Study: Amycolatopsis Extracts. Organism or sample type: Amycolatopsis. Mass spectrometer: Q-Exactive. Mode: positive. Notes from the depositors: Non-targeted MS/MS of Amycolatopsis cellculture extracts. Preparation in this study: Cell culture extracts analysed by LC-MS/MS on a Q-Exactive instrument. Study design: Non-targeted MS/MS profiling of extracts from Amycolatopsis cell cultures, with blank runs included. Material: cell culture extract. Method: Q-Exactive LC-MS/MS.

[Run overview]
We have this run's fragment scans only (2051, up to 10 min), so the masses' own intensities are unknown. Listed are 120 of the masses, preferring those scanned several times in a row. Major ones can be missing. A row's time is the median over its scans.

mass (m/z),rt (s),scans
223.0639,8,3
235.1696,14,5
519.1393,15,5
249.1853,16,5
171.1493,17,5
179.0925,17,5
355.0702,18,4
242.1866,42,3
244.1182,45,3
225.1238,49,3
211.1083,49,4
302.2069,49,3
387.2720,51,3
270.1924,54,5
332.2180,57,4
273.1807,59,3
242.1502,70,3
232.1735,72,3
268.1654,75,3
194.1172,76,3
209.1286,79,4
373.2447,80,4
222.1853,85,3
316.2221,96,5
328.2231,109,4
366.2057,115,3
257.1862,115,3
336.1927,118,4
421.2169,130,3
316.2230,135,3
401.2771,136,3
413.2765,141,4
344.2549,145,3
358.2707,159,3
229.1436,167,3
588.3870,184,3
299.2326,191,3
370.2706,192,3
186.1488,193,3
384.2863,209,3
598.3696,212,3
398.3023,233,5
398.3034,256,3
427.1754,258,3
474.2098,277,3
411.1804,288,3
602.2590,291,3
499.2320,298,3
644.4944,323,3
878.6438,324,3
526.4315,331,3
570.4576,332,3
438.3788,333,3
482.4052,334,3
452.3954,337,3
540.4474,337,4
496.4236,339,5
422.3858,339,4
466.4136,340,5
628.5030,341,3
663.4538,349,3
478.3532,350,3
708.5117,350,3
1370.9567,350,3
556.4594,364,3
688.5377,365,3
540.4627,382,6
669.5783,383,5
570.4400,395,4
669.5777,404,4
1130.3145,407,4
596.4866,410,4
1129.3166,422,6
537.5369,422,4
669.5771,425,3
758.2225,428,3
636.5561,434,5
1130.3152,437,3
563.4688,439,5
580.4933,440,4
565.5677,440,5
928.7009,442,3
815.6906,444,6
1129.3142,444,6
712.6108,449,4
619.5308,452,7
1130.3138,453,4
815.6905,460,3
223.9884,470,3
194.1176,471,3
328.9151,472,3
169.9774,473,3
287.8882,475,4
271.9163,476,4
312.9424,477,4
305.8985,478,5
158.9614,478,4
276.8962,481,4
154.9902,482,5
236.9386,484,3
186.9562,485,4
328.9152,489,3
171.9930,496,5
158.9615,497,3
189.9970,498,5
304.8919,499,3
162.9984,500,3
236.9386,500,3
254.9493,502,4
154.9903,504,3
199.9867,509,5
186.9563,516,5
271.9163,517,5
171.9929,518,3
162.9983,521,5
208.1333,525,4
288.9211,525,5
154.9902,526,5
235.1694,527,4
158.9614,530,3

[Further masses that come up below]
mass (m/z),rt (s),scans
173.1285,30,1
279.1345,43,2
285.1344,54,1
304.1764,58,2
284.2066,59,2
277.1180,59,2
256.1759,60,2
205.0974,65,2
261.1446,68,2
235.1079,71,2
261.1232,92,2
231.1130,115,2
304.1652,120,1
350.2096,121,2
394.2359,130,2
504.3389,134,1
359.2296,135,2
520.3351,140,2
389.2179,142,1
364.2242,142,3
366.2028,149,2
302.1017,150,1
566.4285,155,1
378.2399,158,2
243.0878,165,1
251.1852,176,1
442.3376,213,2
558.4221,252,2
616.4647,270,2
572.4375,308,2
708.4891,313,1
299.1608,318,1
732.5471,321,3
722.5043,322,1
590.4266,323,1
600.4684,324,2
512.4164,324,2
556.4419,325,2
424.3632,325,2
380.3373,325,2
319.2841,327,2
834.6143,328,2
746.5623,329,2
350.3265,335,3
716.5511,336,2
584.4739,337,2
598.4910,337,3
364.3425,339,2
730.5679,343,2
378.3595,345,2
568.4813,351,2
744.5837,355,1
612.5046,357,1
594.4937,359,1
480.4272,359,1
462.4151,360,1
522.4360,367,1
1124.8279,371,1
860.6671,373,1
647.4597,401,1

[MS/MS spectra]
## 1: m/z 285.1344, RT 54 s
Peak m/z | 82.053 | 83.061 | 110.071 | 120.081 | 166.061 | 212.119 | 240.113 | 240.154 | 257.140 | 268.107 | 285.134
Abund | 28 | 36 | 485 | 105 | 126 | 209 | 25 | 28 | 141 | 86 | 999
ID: Likely CYCLO(-HIS-PHE), O=C1NC(Cc2cnc[nH]2)C(=O)NC1Cc1ccccc1 or a close isomer (C15H16N4O2, [M+H]+). Likely class: Carboxylic acids and derivatives.
Peak formulas, by exact mass: 285.134 = C15H17N4O2+ precursor | 268.107 = C15H14N3O2+ (loss of NH3) | 257.140 = C14H17N4O+ (loss of CO) | 240.113 = C14H14N3O+ (loss of CH3NO) | 212.119 = C13H14N3+ (loss of C2H3NO2) | 166.061 = C7H8N3O2+ (loss of C8H9N) | 120.081 = C8H10N+ (loss of C7H7N3O2) | 110.071 = C5H8N3+ (loss of C10H9NO2) | 83.061 = C4H7N2+

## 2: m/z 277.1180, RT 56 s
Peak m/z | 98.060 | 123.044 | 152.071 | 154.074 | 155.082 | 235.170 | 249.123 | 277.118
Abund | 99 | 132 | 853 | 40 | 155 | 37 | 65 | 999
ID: Likely JS-3, O=C1NC(Cc2ccc(O)c(O)c2)C(=O)N2CCCC12 or a close isomer (C14H16N2O4, [M+H]+). Likely class: Carboxylic acids and derivatives.
Peak formulas, by exact mass: 277.118 = C14H17N2O4+ precursor | 249.123 = C13H17N2O3+ (loss of CO) | 155.082 = C7H11N2O2+ (loss of C7H6O2) | 152.071 = C8H10NO2+ (loss of C6H7NO2) | 123.044 = C7H7O2+ (loss of C7H10N2O2) | 98.060 = C5H8NO+ (loss of C9H9NO3)

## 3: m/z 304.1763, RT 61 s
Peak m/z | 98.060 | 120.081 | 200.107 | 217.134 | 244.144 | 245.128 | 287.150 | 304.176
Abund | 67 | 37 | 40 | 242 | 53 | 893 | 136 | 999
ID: Likely N=C(N)NCCCC1NC(=O)C(Cc2ccccc2)NC1=O or a close isomer (C15H21N5O2, [M+H]+). Likely class: Carboxylic acids and derivatives.
Peak formulas, by exact mass: 304.176 = C15H22N5O2+ precursor | 287.150 = C15H19N4O2+ (loss of NH3) | 245.128 = C14H17N2O2+ (loss of CH5N3) | 244.144 = C14H18N3O+ (loss of CH4N2O) | 217.134 = C13H17N2O+ (loss of C2H5N3O) | 200.107 = C13H14NO+ (loss of C2H8N4O) | 120.081 = C8H10N+ (loss of C7H12N4O2) | 98.060 = C5H8NO+

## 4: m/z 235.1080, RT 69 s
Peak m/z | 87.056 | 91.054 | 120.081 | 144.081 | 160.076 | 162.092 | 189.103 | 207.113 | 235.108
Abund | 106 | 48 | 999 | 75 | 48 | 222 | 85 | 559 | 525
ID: Tentatively CYCLO(-PHE-SER), O=C1NC(Cc2ccccc2)C(=O)NC1CO or a related isomer (C12H14N2O3, [M+H]+).
Peak formulas, by exact mass: 235.108 = C12H15N2O3+ precursor | 207.113 = C11H15N2O2+ (loss of CO) | 189.103 = C11H13N2O+ (loss of CH2O2) | 162.092 = C10H12NO+ (loss of C2H3NO2) | 160.076 = C10H10NO+ (loss of C2H5NO2) | 144.081 = C10H10N+ (loss of C2H5NO3) | 120.081 = C8H10N+ (loss of C4H5NO3) | 91.054 = C7H7+ (loss of C5H8N2O3) | 87.056 = C3H7N2O+ (loss of C9H8O2)

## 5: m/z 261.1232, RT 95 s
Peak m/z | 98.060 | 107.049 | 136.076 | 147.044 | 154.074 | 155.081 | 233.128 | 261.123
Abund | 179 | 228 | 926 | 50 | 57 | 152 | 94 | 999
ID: C14H16N2O3, seen as [M+H]+. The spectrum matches cyclo(tyrosyl-prolyl), c1cc(O)ccc1CC1N=C(O)C2CCCN2C1=O (MSI level 2). Isomers are not excluded.
Peak formulas, by exact mass: 261.123 = C14H17N2O3+ precursor | 233.128 = C13H17N2O2+ (loss of CO) | 155.081 = C7H11N2O2+ from *C1N=C(O)C2CCCN2C1=O | 147.044 = C9H7O2+ (loss of C5H10N2O) | 136.076 = C8H10NO+ tyrosine immonium | 107.049 = C7H7O+ hydroxybenzyl | 98.060 = C5H8NO+ (loss of C9H9NO2)

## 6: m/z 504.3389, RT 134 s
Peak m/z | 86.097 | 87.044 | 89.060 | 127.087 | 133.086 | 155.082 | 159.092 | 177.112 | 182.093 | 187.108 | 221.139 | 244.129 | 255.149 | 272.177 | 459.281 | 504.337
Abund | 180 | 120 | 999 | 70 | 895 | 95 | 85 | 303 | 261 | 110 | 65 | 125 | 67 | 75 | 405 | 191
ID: Tentatively CCOCCOCCOCCOCCOCCOCCOCCOCCOCCOCCO (C22H46O11, [M+NH4]+).
Structure candidates for C22H46O11 [M+NH4]+, most likely first: CCOCCOCCOCCOCCOCCOCCOCCOCCOCCOCCO: 60% | OCCOCCOCCOCCOCCCCOCCOCCOCCOCCOCCO: 3% | other: 37%
Peak formulas, by exact mass: 504.337 = C22H50NO11+ precursor | 459.281 = C20H43O11+ (loss of C2H7N) | 221.139 = C10H21O5+ | 177.112 = C8H17O4+ | 133.086 = C6H13O3+ | 89.060 = C4H9O2+ | 87.044 = C4H7O2+

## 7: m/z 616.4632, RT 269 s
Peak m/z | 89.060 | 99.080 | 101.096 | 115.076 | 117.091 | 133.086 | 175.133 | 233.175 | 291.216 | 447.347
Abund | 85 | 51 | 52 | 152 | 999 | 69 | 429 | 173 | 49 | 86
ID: PPG (10), CC(O)COC(C)COC(C)COC(C)COC(C)COC(C)COC(C)COC(C)COC(C)COC(C)CO or a close isomer (C30H62O11, [M+NH4]+). Likely class: Organooxygen compounds.
Structure candidates for C30H62O11 [M+NH4]+, most likely first: PPG (10), CC(O)COC(C)COC(C)COC(C)COC(C)COC(C)COC(C)COC(C)COC(C)COC(C)CO: 47% | CC(O)COC(C)COC(C)COC(C)COC(C)COCC(C)OCC(C)OCC(C)OCC(C)OCC(C)O: 10% | other: 43%
Peak formulas, by exact mass: 291.216 = C15H31O5+ | 233.175 = C12H25O4+ | 175.133 = C9H19O3+ | 133.086 = C6H13O3+ | 117.091 = C6H13O2+ | 115.076 = C6H11O2+ | 101.096 = C6H13O+ | 99.080 = C6H11O+ | 89.060 = C4H9O2+

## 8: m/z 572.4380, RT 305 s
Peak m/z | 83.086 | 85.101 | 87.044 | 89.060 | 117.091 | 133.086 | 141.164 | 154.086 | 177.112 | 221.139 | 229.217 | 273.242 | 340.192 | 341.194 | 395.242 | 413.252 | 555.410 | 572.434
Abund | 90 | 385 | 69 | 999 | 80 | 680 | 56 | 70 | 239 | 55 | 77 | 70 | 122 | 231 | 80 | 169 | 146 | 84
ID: Tentatively CCCCCCCCCCOCCOCCOCCOCCOCCOCCOCCOCCOCCO or a related isomer (C28H58O10, [M+NH4]+). Likely class: Organooxygen compounds.
Peak formulas, by exact mass: 572.434 = C28H62NO10+ precursor | 555.410 = C28H59O10+ (loss of NH3) | 273.242 = C16H33O3+ | 229.217 = C14H29O2+ | 221.139 = C10H21O5+ | 177.112 = C8H17O4+ | 154.086 = C8H12NO2+ | 141.164 = C10H21+ | 133.086 = C6H13O3+ | 117.091 = C6H13O2+ | 89.060 = C4H9O2+ | 87.044 = C4H7O2+ | 85.101 = C6H13+ | 83.086 = C6H11+

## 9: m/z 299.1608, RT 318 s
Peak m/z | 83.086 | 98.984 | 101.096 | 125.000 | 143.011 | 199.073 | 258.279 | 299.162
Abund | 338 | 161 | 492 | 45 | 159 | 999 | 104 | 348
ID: C12H27O6P, [M+H]+: Bis(2-butoxyethyl) hydrogen phosphate or an isomer (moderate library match). CCCCOCCOP(=O)(O)OCCOCCCC.
Peak formulas, by exact mass: 299.162 = C12H28O6P+ precursor | 199.073 = C6H16O5P+ (loss of C6H12O) | 143.011 = C2H8O5P+ (loss of C10H20O) | 101.096 = C6H13O+ (loss of C6H15O5P) | 98.984 = H4O4P+ | 83.086 = C6H11+

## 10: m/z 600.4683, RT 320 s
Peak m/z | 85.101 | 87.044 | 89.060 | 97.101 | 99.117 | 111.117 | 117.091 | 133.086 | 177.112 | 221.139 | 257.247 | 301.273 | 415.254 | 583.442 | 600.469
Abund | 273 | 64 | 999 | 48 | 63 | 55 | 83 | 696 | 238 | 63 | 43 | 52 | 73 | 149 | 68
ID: Tentatively CCCCCCCCCCOCC(C)OCC(C)OCCOCCOCCOCCOCCOCCOCCO or a related isomer (C30H62O10, [M+NH4]+). Likely class: Organooxygen compounds.
Peak formulas, by exact mass: 600.469 = C30H66NO10+ precursor | 583.442 = C30H63O10+ (loss of NH3) | 415.254 = C18H39O10+ (loss of C12H27N) | 301.273 = C18H37O3+ | 257.247 = C16H33O2+ | 221.139 = C10H21O5+ | 177.112 = C8H17O4+ | 133.086 = C6H13O3+ | 117.091 = C6H13O2+ | 111.117 = C8H15+ | 99.117 = C7H15+ | 97.101 = C7H13+ | 89.060 = C4H9O2+ | 87.044 = C4H7O2+ | 85.101 = C6H13+

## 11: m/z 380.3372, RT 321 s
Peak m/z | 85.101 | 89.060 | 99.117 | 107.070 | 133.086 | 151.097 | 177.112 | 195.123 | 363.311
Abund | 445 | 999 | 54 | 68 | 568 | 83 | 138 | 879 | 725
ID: Likely 3,6,9,12-Tetraoxatetracosan-1-ol, CCCCCCCCCCCCOCCOCCOCCOCCO or a close isomer (C20H42O5, [M+NH4]+). Likely class: Organooxygen compounds.
Peak formulas, by exact mass: 363.311 = C20H43O5+ (loss of NH3) | 195.123 = C8H19O5+ (loss of C12H27N) | 151.097 = C6H15O4+ | 107.070 = C4H11O3+ | 99.117 = C7H15+ | 85.101 = C6H13+

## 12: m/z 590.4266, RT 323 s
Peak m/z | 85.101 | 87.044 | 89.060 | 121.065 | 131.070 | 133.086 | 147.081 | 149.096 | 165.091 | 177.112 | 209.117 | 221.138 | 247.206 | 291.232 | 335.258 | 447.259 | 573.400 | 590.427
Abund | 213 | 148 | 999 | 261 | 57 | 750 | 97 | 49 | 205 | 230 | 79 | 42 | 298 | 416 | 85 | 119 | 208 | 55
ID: Tentatively CCCCCCCCCc1ccc(OCCOCCOCCOCCOCCOCCOCCOCCO)cc1 or a related isomer (C31H56O9, [M+NH4]+). Likely class: Phenol ethers.
Structure candidates for C31H56O9 [M+NH4]+, most likely first: CCCCCCCCCc1ccc(OCCOCCOCCOCCOCCOCCOCCOCCO)cc1: 30% | CCCCCCC(C)(C)c1ccc(OCCOCCOCCOCCOCCOCCOCCOCCO)cc1: 20% | other: 50%
Peak formulas, by exact mass: 590.427 = C31H60NO9+ precursor | 573.400 = C31H57O9+ (loss of NH3) | 447.259 = C22H39O9+ (loss of C9H21N) | 291.232 = C19H31O2+ | 247.206 = C17H27O+ | 209.117 = C12H17O3+ | 165.091 = C10H13O2+ | 149.096 = C10H13O+ | 147.081 = C10H11O+ | 131.070 = C6H11O3+ | 121.065 = C8H9O+ | 87.044 = C4H7O2+ | 85.101 = C6H13+

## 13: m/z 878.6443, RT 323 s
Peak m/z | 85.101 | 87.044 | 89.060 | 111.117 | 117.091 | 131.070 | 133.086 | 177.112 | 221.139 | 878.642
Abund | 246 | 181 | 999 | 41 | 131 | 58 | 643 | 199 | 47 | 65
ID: Tentatively CCCCCCCCCCCCCOCCOCCOCCOCCOCCOCCOCCOCCOCCOCCOCCOCCOCCOCCOCCO or a related isomer (C43H88O16, [M+NH4]+).
Structure candidates for C43H88O16 [M+NH4]+, most likely first: CCCCCCCCCCCCCOCCOCCOCCOCCOCCOCCOCCOCCOCCOCCOCCOCCOCCOCCOCCO: 14% | other: 86%
Peak formulas, by exact mass: 878.642 = C43H92NO16+ precursor | 221.139 = C10H21O5+ | 177.112 = C8H17O4+ | 133.086 = C6H13O3+ | 131.070 = C6H11O3+ | 117.091 = C6H13O2+ | 111.117 = C8H15+ | 89.060 = C4H9O2+ | 87.044 = C4H7O2+ | 85.101 = C6H13+

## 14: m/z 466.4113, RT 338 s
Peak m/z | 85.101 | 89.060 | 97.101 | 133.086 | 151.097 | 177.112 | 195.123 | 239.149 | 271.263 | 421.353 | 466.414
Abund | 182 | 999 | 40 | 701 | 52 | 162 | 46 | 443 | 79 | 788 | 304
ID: Tentatively CCCCCCCCCCCCCCCOCCOCCOCCOCCOCCO or a related isomer (C25H52O6, [M+NH4]+). Likely class: Organooxygen compounds.
Structure candidates for C25H52O6 [M+NH4]+, most likely first: CCCCCCCCCCCCCCCOCCOCCOCCOCCOCCO: 22% | other: 78%
Peak formulas, by exact mass: 466.414 = C25H56NO6+ precursor | 421.353 = C23H49O6+ (loss of C2H7N) | 239.149 = C10H23O6+ | 195.123 = C8H19O5+ | 151.097 = C6H15O4+ | 97.101 = C7H13+ | 85.101 = C6H13+

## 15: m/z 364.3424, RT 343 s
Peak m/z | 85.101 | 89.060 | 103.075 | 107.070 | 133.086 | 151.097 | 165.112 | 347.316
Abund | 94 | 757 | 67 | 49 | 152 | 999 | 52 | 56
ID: Tentatively 2-[2-(2-tetradecoxyethoxy)ethoxy]ethanol, CCCCCCCCCCCCCCOCCOCCOCCO or a related isomer (C20H42O4, [M+NH4]+). Likely class: Organooxygen compounds.
Peak formulas, by exact mass: 347.316 = C20H43O4+ (loss of NH3) | 165.112 = C7H17O4+ (loss of C13H29N) | 151.097 = C6H15O4+ | 107.070 = C4H11O3+ | 103.075 = C5H11O2+ | 85.101 = C6H13+

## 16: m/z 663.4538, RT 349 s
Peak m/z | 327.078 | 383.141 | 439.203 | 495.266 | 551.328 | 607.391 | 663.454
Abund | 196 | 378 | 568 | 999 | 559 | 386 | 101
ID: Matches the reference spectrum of Tris(2,4-di-tert-butylphenyl)phosphate. Formula C42H63O4P, ion [M+H]+, structure CC(C)(C)c1ccc(OP(=O)(Oc2ccc(C(C)(C)C)cc2C(C)(C)C)Oc2ccc(C(C)(C)C)cc2C(C)(C)C)c(C(C)(C)C)c1.
Peak formulas, by exact mass: 663.454 = C42H64O4P+ precursor | 607.391 = C38H56O4P+ (loss of C4H8) | 551.328 = C34H48O4P+ (loss of C8H16) | 495.266 = C30H40O4P+ (loss of C12H24) | 439.203 = C26H32O4P+ | 383.141 = C22H24O4P+

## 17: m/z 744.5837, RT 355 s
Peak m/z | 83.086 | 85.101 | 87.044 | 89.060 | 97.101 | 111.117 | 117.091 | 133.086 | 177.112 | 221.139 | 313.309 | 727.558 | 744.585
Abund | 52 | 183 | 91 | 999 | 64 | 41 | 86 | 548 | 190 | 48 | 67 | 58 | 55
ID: Tentatively CCCCCCCCCCCCCCCCOCCOCCOCCOCCOCCOCCOCCOCCOCCOCCOCCO or a related isomer (C38H78O12, [M+NH4]+). Likely class: Organooxygen compounds.
Peak formulas, by exact mass: 744.585 = C38H82NO12+ precursor | 727.558 = C38H79O12+ (loss of NH3) | 221.139 = C10H21O5+ | 177.112 = C8H17O4+ | 133.086 = C6H13O3+ | 117.091 = C6H13O2+ | 111.117 = C8H15+ | 97.101 = C7H13+ | 89.060 = C4H9O2+ | 87.044 = C4H7O2+ | 85.101 = C6H13+ | 83.086 = C6H11+

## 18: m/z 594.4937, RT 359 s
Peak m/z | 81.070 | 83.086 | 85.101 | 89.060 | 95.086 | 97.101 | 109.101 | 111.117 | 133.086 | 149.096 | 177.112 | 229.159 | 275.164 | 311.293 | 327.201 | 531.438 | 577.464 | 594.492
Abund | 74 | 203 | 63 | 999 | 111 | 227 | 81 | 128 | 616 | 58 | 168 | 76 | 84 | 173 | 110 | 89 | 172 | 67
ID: Tentatively CCCCCCCCC=CCCCCCCCCOCCOCCOCCOCCOCCOCCOCCO or a related isomer (C32H64O8, [M+NH4]+). Likely class: Organooxygen compounds.
Peak formulas, by exact mass: 594.492 = C32H68NO8+ precursor | 327.201 = C14H31O8+ | 275.164 = C17H23O3+ | 229.159 = C16H21O+ | 149.096 = C10H13O+ | 111.117 = C8H15+ | 109.101 = C8H13+ | 97.101 = C7H13+ | 95.086 = C7H11+ | 85.101 = C6H13+ | 83.086 = C6H11+ | 81.070 = C6H9+

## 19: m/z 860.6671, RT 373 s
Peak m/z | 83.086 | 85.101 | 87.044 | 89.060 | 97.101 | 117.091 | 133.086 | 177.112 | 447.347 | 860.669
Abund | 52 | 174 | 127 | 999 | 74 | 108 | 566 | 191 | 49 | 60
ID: Tentatively CCCCCCCCCCCCCCCCCCOCCOCCOCCOCCOCCOCCOCCOCCOCCOCCOCCOCCOCCO or a related isomer (C44H90O14, [M+NH4]+). Likely class: Organooxygen compounds.
Peak formulas, by exact mass: 860.669 = C44H94NO14+ precursor | 447.347 = C28H47O4+ | 177.112 = C8H17O4+ | 133.086 = C6H13O3+ | 117.091 = C6H13O2+ | 97.101 = C7H13+ | 89.060 = C4H9O2+ | 87.044 = C4H7O2+ | 85.101 = C6H13+ | 83.086 = C6H11+

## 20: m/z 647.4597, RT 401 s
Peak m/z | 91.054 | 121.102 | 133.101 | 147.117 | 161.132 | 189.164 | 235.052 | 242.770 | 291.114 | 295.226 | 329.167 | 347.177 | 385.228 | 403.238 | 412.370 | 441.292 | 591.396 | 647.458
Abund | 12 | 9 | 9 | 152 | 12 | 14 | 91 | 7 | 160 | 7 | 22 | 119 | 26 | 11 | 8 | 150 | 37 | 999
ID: Tentatively Irgafos 168, CC(C)(C)c1ccc(OP(Oc2ccc(C(C)(C)C)cc2C(C)(C)C)Oc2ccc(C(C)(C)C)cc2C(C)(C)C)c(C(C)(C)C)c1 (C42H63O3P, [M+H]+). Likely class: Benzene and substituted derivatives.
Structure candidates for C42H63O3P [M+H]+, most likely first: Irgafos 168, CC(C)(C)c1ccc(OP(Oc2ccc(C(C)(C)C)cc2C(C)(C)C)Oc2ccc(C(C)(C)C)cc2C(C)(C)C)c(C(C)(C)C)c1: 62% | tris(3,5-ditert-butylphenyl) phosphite, CC(C)(C)c1cc(OP(Oc2cc(C(C)(C)C)cc(C(C)(C)C)c2)Oc2cc(C(C)(C)C)cc(C(C)(C)C)c2)cc(C(C)(C)C)c1: 4% | other: 34%
Peak formulas, by exact mass: 647.458 = C42H64O3P+ precursor | 591.396 = C38H56O3P+ (loss of C4H8) | 403.238 = C24H36O3P+ | 347.177 = C20H28O3P+ | 291.114 = C16H20O3P+ | 235.052 = C12H12O3P+ | 189.164 = C14H21+ | 161.132 = C12H17+ | 147.117 = C11H15+ | 133.101 = C10H13+ | 121.102 = C9H13+ | 91.054 = C7H7+

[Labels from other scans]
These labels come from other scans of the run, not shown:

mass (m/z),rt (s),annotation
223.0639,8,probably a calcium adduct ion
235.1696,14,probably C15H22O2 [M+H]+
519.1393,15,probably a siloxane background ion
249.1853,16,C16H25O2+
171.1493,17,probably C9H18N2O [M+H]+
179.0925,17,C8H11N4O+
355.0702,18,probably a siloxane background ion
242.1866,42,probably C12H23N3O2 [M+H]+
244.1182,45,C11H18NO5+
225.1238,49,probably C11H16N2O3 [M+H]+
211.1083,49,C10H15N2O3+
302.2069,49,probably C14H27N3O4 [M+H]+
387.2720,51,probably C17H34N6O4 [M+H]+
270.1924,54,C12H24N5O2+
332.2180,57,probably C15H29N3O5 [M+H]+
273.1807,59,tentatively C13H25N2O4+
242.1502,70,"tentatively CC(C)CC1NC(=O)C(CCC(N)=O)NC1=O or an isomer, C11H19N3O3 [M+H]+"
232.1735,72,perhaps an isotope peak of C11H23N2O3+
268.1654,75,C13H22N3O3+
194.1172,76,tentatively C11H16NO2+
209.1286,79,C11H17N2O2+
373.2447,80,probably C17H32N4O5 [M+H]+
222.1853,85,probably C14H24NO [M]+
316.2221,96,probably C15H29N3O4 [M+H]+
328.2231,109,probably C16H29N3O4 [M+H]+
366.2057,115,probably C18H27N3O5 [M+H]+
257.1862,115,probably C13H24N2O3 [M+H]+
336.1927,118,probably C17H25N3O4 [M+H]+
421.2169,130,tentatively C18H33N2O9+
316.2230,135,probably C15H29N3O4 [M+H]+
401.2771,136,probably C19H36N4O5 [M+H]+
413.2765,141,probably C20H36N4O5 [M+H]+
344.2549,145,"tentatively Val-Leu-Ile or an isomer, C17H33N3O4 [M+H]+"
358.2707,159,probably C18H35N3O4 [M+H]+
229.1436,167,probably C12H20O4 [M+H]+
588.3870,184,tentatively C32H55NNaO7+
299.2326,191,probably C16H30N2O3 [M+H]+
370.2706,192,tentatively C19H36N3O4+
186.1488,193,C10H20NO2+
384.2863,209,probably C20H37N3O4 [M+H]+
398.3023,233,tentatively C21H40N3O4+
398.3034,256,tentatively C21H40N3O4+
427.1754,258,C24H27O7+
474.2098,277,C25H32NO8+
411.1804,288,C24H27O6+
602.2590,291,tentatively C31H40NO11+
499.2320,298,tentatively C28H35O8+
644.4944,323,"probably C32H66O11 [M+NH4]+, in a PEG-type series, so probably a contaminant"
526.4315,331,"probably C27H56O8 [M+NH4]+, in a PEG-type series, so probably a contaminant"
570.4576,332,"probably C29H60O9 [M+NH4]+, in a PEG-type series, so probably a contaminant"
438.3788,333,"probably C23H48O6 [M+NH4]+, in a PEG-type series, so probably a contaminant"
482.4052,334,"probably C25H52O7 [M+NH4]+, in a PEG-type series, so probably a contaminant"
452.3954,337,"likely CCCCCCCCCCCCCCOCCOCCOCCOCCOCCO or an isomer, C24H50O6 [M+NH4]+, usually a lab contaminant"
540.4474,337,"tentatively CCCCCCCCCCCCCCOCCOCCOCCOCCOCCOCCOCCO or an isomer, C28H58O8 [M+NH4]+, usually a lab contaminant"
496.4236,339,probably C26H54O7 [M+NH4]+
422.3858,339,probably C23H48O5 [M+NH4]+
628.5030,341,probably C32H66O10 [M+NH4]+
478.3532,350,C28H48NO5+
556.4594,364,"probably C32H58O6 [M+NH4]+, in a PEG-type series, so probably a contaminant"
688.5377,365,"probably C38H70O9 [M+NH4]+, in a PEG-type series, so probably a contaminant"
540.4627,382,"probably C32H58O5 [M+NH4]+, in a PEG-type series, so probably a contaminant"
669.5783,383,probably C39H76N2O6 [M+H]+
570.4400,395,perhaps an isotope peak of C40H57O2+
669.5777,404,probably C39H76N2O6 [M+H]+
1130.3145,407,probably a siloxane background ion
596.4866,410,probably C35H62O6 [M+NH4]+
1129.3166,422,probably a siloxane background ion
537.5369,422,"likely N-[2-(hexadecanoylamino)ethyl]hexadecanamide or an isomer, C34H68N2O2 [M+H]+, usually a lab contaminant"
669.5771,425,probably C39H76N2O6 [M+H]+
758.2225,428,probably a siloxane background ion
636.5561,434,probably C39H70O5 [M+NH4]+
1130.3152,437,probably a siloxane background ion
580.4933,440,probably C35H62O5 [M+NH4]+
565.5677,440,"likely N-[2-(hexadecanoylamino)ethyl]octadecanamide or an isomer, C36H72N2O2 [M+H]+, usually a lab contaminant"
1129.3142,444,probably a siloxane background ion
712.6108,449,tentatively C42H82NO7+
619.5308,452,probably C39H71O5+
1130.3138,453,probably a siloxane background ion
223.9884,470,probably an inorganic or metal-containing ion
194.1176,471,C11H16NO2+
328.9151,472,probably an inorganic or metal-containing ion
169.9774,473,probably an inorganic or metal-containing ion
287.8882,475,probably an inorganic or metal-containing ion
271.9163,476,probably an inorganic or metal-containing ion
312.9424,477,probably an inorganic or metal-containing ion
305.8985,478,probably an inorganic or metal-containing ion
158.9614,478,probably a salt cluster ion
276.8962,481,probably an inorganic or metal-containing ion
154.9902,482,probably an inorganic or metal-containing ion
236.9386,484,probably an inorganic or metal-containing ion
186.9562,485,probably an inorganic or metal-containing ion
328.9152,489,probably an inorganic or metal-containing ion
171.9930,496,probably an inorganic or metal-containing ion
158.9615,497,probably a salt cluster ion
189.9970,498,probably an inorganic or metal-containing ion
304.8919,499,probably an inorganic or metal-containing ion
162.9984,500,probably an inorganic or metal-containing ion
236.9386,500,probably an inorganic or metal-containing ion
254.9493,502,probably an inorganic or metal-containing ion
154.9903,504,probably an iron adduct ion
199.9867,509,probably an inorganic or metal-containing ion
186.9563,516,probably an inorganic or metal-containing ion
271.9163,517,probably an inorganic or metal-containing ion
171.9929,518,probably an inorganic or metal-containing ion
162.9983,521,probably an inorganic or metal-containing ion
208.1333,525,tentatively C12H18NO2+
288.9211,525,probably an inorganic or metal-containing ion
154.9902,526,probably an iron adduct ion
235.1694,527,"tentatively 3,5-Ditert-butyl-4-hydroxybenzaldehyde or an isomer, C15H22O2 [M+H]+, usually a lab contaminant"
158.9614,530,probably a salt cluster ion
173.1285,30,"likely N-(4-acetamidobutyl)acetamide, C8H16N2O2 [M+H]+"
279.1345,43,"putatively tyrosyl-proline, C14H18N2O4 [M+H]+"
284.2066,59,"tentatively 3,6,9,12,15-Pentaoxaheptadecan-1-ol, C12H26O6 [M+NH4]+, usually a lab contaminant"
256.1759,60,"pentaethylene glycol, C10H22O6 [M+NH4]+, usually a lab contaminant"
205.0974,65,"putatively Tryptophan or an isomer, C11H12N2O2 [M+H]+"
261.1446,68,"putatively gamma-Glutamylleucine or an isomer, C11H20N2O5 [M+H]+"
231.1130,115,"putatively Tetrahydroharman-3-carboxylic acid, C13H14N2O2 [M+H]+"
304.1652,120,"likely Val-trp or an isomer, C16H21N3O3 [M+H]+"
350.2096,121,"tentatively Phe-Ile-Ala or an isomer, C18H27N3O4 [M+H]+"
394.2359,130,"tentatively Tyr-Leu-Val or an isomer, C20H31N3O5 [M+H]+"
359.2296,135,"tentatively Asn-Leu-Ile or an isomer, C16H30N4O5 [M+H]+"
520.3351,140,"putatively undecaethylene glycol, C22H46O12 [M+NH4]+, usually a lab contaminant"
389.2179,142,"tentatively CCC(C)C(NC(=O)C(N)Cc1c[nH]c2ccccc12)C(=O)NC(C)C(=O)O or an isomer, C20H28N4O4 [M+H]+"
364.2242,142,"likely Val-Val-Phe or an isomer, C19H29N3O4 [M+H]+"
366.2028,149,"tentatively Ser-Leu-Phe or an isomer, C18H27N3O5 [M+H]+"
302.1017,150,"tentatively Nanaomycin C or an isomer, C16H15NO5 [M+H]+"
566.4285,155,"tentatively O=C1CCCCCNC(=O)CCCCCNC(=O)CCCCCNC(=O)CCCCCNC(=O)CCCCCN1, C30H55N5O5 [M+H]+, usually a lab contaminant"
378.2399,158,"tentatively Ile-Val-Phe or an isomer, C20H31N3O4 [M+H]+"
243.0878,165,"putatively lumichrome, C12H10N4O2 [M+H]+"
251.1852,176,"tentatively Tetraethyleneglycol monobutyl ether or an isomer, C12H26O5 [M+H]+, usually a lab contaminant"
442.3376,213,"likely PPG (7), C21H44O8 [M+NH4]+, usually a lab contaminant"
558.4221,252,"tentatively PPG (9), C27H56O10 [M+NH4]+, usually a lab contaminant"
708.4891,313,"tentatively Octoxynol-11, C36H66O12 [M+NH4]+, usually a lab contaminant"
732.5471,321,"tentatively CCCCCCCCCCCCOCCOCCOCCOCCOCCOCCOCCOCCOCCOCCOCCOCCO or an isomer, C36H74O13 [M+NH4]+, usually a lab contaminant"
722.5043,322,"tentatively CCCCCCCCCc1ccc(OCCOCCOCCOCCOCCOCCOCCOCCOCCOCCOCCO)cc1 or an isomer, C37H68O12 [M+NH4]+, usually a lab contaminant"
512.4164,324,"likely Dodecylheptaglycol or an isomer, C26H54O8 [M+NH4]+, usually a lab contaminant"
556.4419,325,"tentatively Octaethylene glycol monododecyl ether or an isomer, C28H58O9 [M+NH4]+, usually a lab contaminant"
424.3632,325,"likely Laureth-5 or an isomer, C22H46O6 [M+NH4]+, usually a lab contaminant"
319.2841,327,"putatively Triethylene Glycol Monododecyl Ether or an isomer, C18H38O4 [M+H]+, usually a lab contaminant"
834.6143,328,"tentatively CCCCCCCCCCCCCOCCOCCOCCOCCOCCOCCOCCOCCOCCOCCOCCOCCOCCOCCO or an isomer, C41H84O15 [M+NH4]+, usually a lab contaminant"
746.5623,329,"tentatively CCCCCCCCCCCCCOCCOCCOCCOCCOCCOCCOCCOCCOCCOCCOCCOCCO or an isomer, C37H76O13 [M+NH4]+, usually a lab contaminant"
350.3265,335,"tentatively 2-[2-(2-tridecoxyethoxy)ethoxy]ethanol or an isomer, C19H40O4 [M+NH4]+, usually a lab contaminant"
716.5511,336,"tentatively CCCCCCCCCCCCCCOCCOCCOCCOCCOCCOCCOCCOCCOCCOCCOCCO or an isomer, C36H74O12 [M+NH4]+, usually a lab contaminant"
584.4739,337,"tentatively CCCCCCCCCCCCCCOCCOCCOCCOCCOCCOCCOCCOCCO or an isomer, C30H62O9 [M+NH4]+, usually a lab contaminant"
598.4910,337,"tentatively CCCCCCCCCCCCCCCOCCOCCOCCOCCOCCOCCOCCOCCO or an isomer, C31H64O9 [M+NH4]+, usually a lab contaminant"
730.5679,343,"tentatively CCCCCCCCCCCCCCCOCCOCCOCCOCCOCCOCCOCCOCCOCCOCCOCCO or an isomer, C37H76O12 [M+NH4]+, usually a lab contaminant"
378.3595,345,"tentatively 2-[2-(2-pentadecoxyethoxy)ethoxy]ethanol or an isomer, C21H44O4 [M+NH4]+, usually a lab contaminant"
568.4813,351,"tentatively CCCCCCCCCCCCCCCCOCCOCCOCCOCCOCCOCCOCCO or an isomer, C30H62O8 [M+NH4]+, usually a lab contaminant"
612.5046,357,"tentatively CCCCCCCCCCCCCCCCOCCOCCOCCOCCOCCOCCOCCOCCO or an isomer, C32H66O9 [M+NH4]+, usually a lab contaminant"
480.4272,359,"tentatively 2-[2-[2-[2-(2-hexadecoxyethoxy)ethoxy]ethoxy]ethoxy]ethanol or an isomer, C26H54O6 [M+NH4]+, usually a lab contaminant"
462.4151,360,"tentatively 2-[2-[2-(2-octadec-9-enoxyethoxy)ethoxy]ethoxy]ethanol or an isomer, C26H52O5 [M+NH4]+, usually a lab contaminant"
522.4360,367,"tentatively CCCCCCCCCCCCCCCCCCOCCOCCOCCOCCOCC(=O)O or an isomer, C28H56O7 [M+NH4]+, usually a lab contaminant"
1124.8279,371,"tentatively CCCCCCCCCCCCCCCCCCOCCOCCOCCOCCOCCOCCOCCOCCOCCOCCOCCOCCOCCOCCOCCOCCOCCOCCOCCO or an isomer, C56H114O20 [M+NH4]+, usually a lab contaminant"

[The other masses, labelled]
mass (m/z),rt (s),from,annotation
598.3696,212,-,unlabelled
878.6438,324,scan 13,"tentatively CCCCCCCCCCCCCOCCOCCOCCOCCOCCOCCOCCOCCOCCOCCOCCOCCOCCOCCOCCO or an isomer, C43H88O16 [M+NH4]+, usually a lab contaminant"
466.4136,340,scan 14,"tentatively CCCCCCCCCCCCCCCOCCOCCOCCOCCOCCO or an isomer, C25H52O6 [M+NH4]+, usually a lab contaminant"
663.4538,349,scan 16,"putatively Tris(2,4-di-tert-butylphenyl)phosphate, C42H63O4P [M+H]+, usually a lab contaminant"
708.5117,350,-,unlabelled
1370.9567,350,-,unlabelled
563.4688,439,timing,probably [M+H]+ of the molecule that gives 580.4933 (C35H62O5)
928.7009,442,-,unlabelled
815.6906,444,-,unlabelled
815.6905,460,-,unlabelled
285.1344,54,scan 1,"likely CYCLO(-HIS-PHE) or an isomer, C15H16N4O2 [M+H]+"
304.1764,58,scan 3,"likely N=C(N)NCCCC1NC(=O)C(Cc2ccccc2)NC1=O or an isomer, C15H21N5O2 [M+H]+"
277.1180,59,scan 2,"likely JS-3 or an isomer, C14H16N2O4 [M+H]+"
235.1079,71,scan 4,"tentatively CYCLO(-PHE-SER) or an isomer, C12H14N2O3 [M+H]+"
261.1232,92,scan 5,"putatively cyclo(tyrosyl-prolyl), C14H16N2O3 [M+H]+"
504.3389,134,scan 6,"tentatively CCOCCOCCOCCOCCOCCOCCOCCOCCOCCOCCO, C22H46O11 [M+NH4]+, usually a lab contaminant"
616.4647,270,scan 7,"PPG (10) or an isomer, C30H62O11 [M+NH4]+, usually a lab contaminant"
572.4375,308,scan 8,"tentatively CCCCCCCCCCOCCOCCOCCOCCOCCOCCOCCOCCOCCO or an isomer, C28H58O10 [M+NH4]+, usually a lab contaminant"
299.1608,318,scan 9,"tentatively Bis(2-butoxyethyl) hydrogen phosphate or an isomer, C12H27O6P [M+H]+, usually a lab contaminant"
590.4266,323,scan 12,"tentatively CCCCCCCCCc1ccc(OCCOCCOCCOCCOCCOCCOCCOCCO)cc1 or an isomer, C31H56O9 [M+NH4]+, usually a lab contaminant"
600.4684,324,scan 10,"tentatively CCCCCCCCCCOCC(C)OCC(C)OCCOCCOCCOCCOCCOCCOCCO or an isomer, C30H62O10 [M+NH4]+, usually a lab contaminant"
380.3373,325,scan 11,"likely 3,6,9,12-Tetraoxatetracosan-1-ol or an isomer, C20H42O5 [M+NH4]+, usually a lab contaminant"
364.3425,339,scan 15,"tentatively 2-[2-(2-tetradecoxyethoxy)ethoxy]ethanol or an isomer, C20H42O4 [M+NH4]+, usually a lab contaminant"
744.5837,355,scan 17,"tentatively CCCCCCCCCCCCCCCCOCCOCCOCCOCCOCCOCCOCCOCCOCCOCCOCCO or an isomer, C38H78O12 [M+NH4]+, usually a lab contaminant"
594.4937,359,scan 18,"tentatively CCCCCCCCC=CCCCCCCCCOCCOCCOCCOCCOCCOCCOCCO or an isomer, C32H64O8 [M+NH4]+, usually a lab contaminant"
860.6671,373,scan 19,"tentatively CCCCCCCCCCCCCCCCCCOCCOCCOCCOCCOCCOCCOCCOCCOCCOCCOCCOCCOCCO or an isomer, C44H90O14 [M+NH4]+, usually a lab contaminant"
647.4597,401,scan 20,"tentatively Irgafos 168, C42H63O3P [M+H]+, usually a lab contaminant"

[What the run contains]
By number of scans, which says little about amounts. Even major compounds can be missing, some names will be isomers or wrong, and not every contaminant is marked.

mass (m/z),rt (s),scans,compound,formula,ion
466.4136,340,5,"tentatively CCCCCCCCCCCCCCCOCCOCCOCCOCCOCCO or an isomer, usually a lab contaminant",C25H52O6,[M+NH4]+
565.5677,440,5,"likely N-[2-(hexadecanoylamino)ethyl]octadecanamide or an isomer, usually a lab contaminant",C36H72N2O2,[M+H]+
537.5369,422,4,"likely N-[2-(hexadecanoylamino)ethyl]hexadecanamide or an isomer, usually a lab contaminant",C34H68N2O2,[M+H]+
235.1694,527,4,"tentatively 3,5-Ditert-butyl-4-hydroxybenzaldehyde or an isomer, usually a lab contaminant",C15H22O2,[M+H]+
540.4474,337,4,"tentatively CCCCCCCCCCCCCCOCCOCCOCCOCCOCCOCCOCCO or an isomer, usually a lab contaminant",C28H58O8,[M+NH4]+
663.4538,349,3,"putatively Tris(2,4-di-tert-butylphenyl)phosphate, usually a lab contaminant",C42H63O4P,[M+H]+
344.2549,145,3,tentatively Val-Leu-Ile or an isomer,C17H33N3O4,[M+H]+
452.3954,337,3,"likely CCCCCCCCCCCCCCOCCOCCOCCOCCOCCO or an isomer, usually a lab contaminant",C24H50O6,[M+NH4]+
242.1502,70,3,tentatively CC(C)CC1NC(=O)C(CCC(N)=O)NC1=O or an isomer,C11H19N3O3,[M+H]+
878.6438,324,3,"tentatively CCCCCCCCCCCCCOCCOCCOCCOCCOCCOCCOCCOCCOCCOCCOCCOCCOCCOCCOCCO or an isomer, usually a lab contaminant",C43H88O16,[M+NH4]+
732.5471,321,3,"tentatively CCCCCCCCCCCCOCCOCCOCCOCCOCCOCCOCCOCCOCCOCCOCCOCCO or an isomer, usually a lab contaminant",C36H74O13,[M+NH4]+
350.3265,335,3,"tentatively 2-[2-(2-tridecoxyethoxy)ethoxy]ethanol or an isomer, usually a lab contaminant",C19H40O4,[M+NH4]+
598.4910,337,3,"tentatively CCCCCCCCCCCCCCCOCCOCCOCCOCCOCCOCCOCCOCCO or an isomer, usually a lab contaminant",C31H64O9,[M+NH4]+
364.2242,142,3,likely Val-Val-Phe or an isomer,C19H29N3O4,[M+H]+
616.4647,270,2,"PPG (10) or an isomer, usually a lab contaminant",C30H62O11,[M+NH4]+
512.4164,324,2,"likely Dodecylheptaglycol or an isomer, usually a lab contaminant",C26H54O8,[M+NH4]+
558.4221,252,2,"tentatively PPG (9), usually a lab contaminant",C27H56O10,[M+NH4]+
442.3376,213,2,"likely PPG (7), usually a lab contaminant",C21H44O8,[M+NH4]+
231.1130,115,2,putatively Tetrahydroharman-3-carboxylic acid,C13H14N2O2,[M+H]+
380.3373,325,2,"likely 3,6,9,12-Tetraoxatetracosan-1-ol or an isomer, usually a lab contaminant",C20H42O5,[M+NH4]+
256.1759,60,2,"pentaethylene glycol, usually a lab contaminant",C10H22O6,[M+NH4]+
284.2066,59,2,"tentatively 3,6,9,12,15-Pentaoxaheptadecan-1-ol, usually a lab contaminant",C12H26O6,[M+NH4]+
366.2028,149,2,tentatively Ser-Leu-Phe or an isomer,C18H27N3O5,[M+H]+
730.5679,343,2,"tentatively CCCCCCCCCCCCCCCOCCOCCOCCOCCOCCOCCOCCOCCOCCOCCOCCO or an isomer, usually a lab contaminant",C37H76O12,[M+NH4]+
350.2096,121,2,tentatively Phe-Ile-Ala or an isomer,C18H27N3O4,[M+H]+
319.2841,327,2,"putatively Triethylene Glycol Monododecyl Ether or an isomer, usually a lab contaminant",C18H38O4,[M+H]+
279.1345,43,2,putatively tyrosyl-proline,C14H18N2O4,[M+H]+
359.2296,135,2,tentatively Asn-Leu-Ile or an isomer,C16H30N4O5,[M+H]+
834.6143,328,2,"tentatively CCCCCCCCCCCCCOCCOCCOCCOCCOCCOCCOCCOCCOCCOCCOCCOCCOCCOCCO or an isomer, usually a lab contaminant",C41H84O15,[M+NH4]+
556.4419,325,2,"tentatively Octaethylene glycol monododecyl ether or an isomer, usually a lab contaminant",C28H58O9,[M+NH4]+
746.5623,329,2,"tentatively CCCCCCCCCCCCCOCCOCCOCCOCCOCCOCCOCCOCCOCCOCCOCCOCCO or an isomer, usually a lab contaminant",C37H76O13,[M+NH4]+
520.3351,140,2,"putatively undecaethylene glycol, usually a lab contaminant",C22H46O12,[M+NH4]+
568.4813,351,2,"tentatively CCCCCCCCCCCCCCCCOCCOCCOCCOCCOCCOCCOCCO or an isomer, usually a lab contaminant",C30H62O8,[M+NH4]+
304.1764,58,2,likely N=C(N)NCCCC1NC(=O)C(Cc2ccccc2)NC1=O or an isomer,C15H21N5O2,[M+H]+
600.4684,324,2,"tentatively CCCCCCCCCCOCC(C)OCC(C)OCCOCCOCCOCCOCCOCCOCCO or an isomer, usually a lab contaminant",C30H62O10,[M+NH4]+
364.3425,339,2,"tentatively 2-[2-(2-tetradecoxyethoxy)ethoxy]ethanol or an isomer, usually a lab contaminant",C20H42O4,[M+NH4]+
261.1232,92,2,putatively cyclo(tyrosyl-prolyl),C14H16N2O3,[M+H]+
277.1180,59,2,likely JS-3 or an isomer,C14H16N2O4,[M+H]+
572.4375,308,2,"tentatively CCCCCCCCCCOCCOCCOCCOCCOCCOCCOCCOCCOCCO or an isomer, usually a lab contaminant",C28H58O10,[M+NH4]+
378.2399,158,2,tentatively Ile-Val-Phe or an isomer,C20H31N3O4,[M+H]+
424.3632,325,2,"likely Laureth-5 or an isomer, usually a lab contaminant",C22H46O6,[M+NH4]+
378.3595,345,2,"tentatively 2-[2-(2-pentadecoxyethoxy)ethoxy]ethanol or an isomer, usually a lab contaminant",C21H44O4,[M+NH4]+
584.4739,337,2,"tentatively CCCCCCCCCCCCCCOCCOCCOCCOCCOCCOCCOCCOCCO or an isomer, usually a lab contaminant",C30H62O9,[M+NH4]+
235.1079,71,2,tentatively CYCLO(-PHE-SER) or an isomer,C12H14N2O3,[M+H]+
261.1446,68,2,putatively gamma-Glutamylleucine or an isomer,C11H20N2O5,[M+H]+
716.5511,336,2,"tentatively CCCCCCCCCCCCCCOCCOCCOCCOCCOCCOCCOCCOCCOCCOCCOCCO or an isomer, usually a lab contaminant",C36H74O12,[M+NH4]+
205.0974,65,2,putatively Tryptophan or an isomer,C11H12N2O2,[M+H]+
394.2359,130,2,tentatively Tyr-Leu-Val or an isomer,C20H31N3O5,[M+H]+
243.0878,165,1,putatively lumichrome,C12H10N4O2,[M+H]+
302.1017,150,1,tentatively Nanaomycin C or an isomer,C16H15NO5,[M+H]+
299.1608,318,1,"tentatively Bis(2-butoxyethyl) hydrogen phosphate or an isomer, usually a lab contaminant",C12H27O6P,[M+H]+
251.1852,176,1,"tentatively Tetraethyleneglycol monobutyl ether or an isomer, usually a lab contaminant",C12H26O5,[M+H]+
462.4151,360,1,"tentatively 2-[2-[2-(2-octadec-9-enoxyethoxy)ethoxy]ethoxy]ethanol or an isomer, usually a lab contaminant",C26H52O5,[M+NH4]+
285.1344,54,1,likely CYCLO(-HIS-PHE) or an isomer,C15H16N4O2,[M+H]+
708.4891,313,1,"tentatively Octoxynol-11, usually a lab contaminant",C36H66O12,[M+NH4]+
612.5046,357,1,"tentatively CCCCCCCCCCCCCCCCOCCOCCOCCOCCOCCOCCOCCOCCO or an isomer, usually a lab contaminant",C32H66O9,[M+NH4]+
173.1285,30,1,likely N-(4-acetamidobutyl)acetamide,C8H16N2O2,[M+H]+
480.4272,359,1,"tentatively 2-[2-[2-[2-(2-hexadecoxyethoxy)ethoxy]ethoxy]ethoxy]ethanol or an isomer, usually a lab contaminant",C26H54O6,[M+NH4]+
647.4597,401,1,"tentatively Irgafos 168, usually a lab contaminant",C42H63O3P,[M+H]+
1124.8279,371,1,"tentatively CCCCCCCCCCCCCCCCCCOCCOCCOCCOCCOCCOCCOCCOCCOCCOCCOCCOCCOCCOCCOCCOCCOCCOCCOCCO or an isomer, usually a lab contaminant",C56H114O20,[M+NH4]+
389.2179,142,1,tentatively CCC(C)C(NC(=O)C(N)Cc1c[nH]c2ccccc12)C(=O)NC(C)C(=O)O or an isomer,C20H28N4O4,[M+H]+
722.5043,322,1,"tentatively CCCCCCCCCc1ccc(OCCOCCOCCOCCOCCOCCOCCOCCOCCOCCOCCO)cc1 or an isomer, usually a lab contaminant",C37H68O12,[M+NH4]+
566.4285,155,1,"tentatively O=C1CCCCCNC(=O)CCCCCNC(=O)CCCCCNC(=O)CCCCCNC(=O)CCCCCN1, usually a lab contaminant",C30H55N5O5,[M+H]+
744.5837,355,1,"tentatively CCCCCCCCCCCCCCCCOCCOCCOCCOCCOCCOCCOCCOCCOCCOCCOCCO or an isomer, usually a lab contaminant",C38H78O12,[M+NH4]+
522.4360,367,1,"tentatively CCCCCCCCCCCCCCCCCCOCCOCCOCCOCCOCC(=O)O or an isomer, usually a lab contaminant",C28H56O7,[M+NH4]+
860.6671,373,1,"tentatively CCCCCCCCCCCCCCCCCCOCCOCCOCCOCCOCCOCCOCCOCCOCCOCCOCCOCCOCCO or an isomer, usually a lab contaminant",C44H90O14,[M+NH4]+
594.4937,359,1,"tentatively CCCCCCCCC=CCCCCCCCCOCCOCCOCCOCCOCCOCCOCCO or an isomer, usually a lab contaminant",C32H64O8,[M+NH4]+
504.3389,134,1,"tentatively CCOCCOCCOCCOCCOCCOCCOCCOCCOCCOCCO, usually a lab contaminant",C22H46O11,[M+NH4]+
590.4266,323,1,"tentatively CCCCCCCCCc1ccc(OCCOCCOCCOCCOCCOCCOCCOCCO)cc1 or an isomer, usually a lab contaminant",C31H56O9,[M+NH4]+
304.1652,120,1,likely Val-trp or an isomer,C16H21N3O3,[M+H]+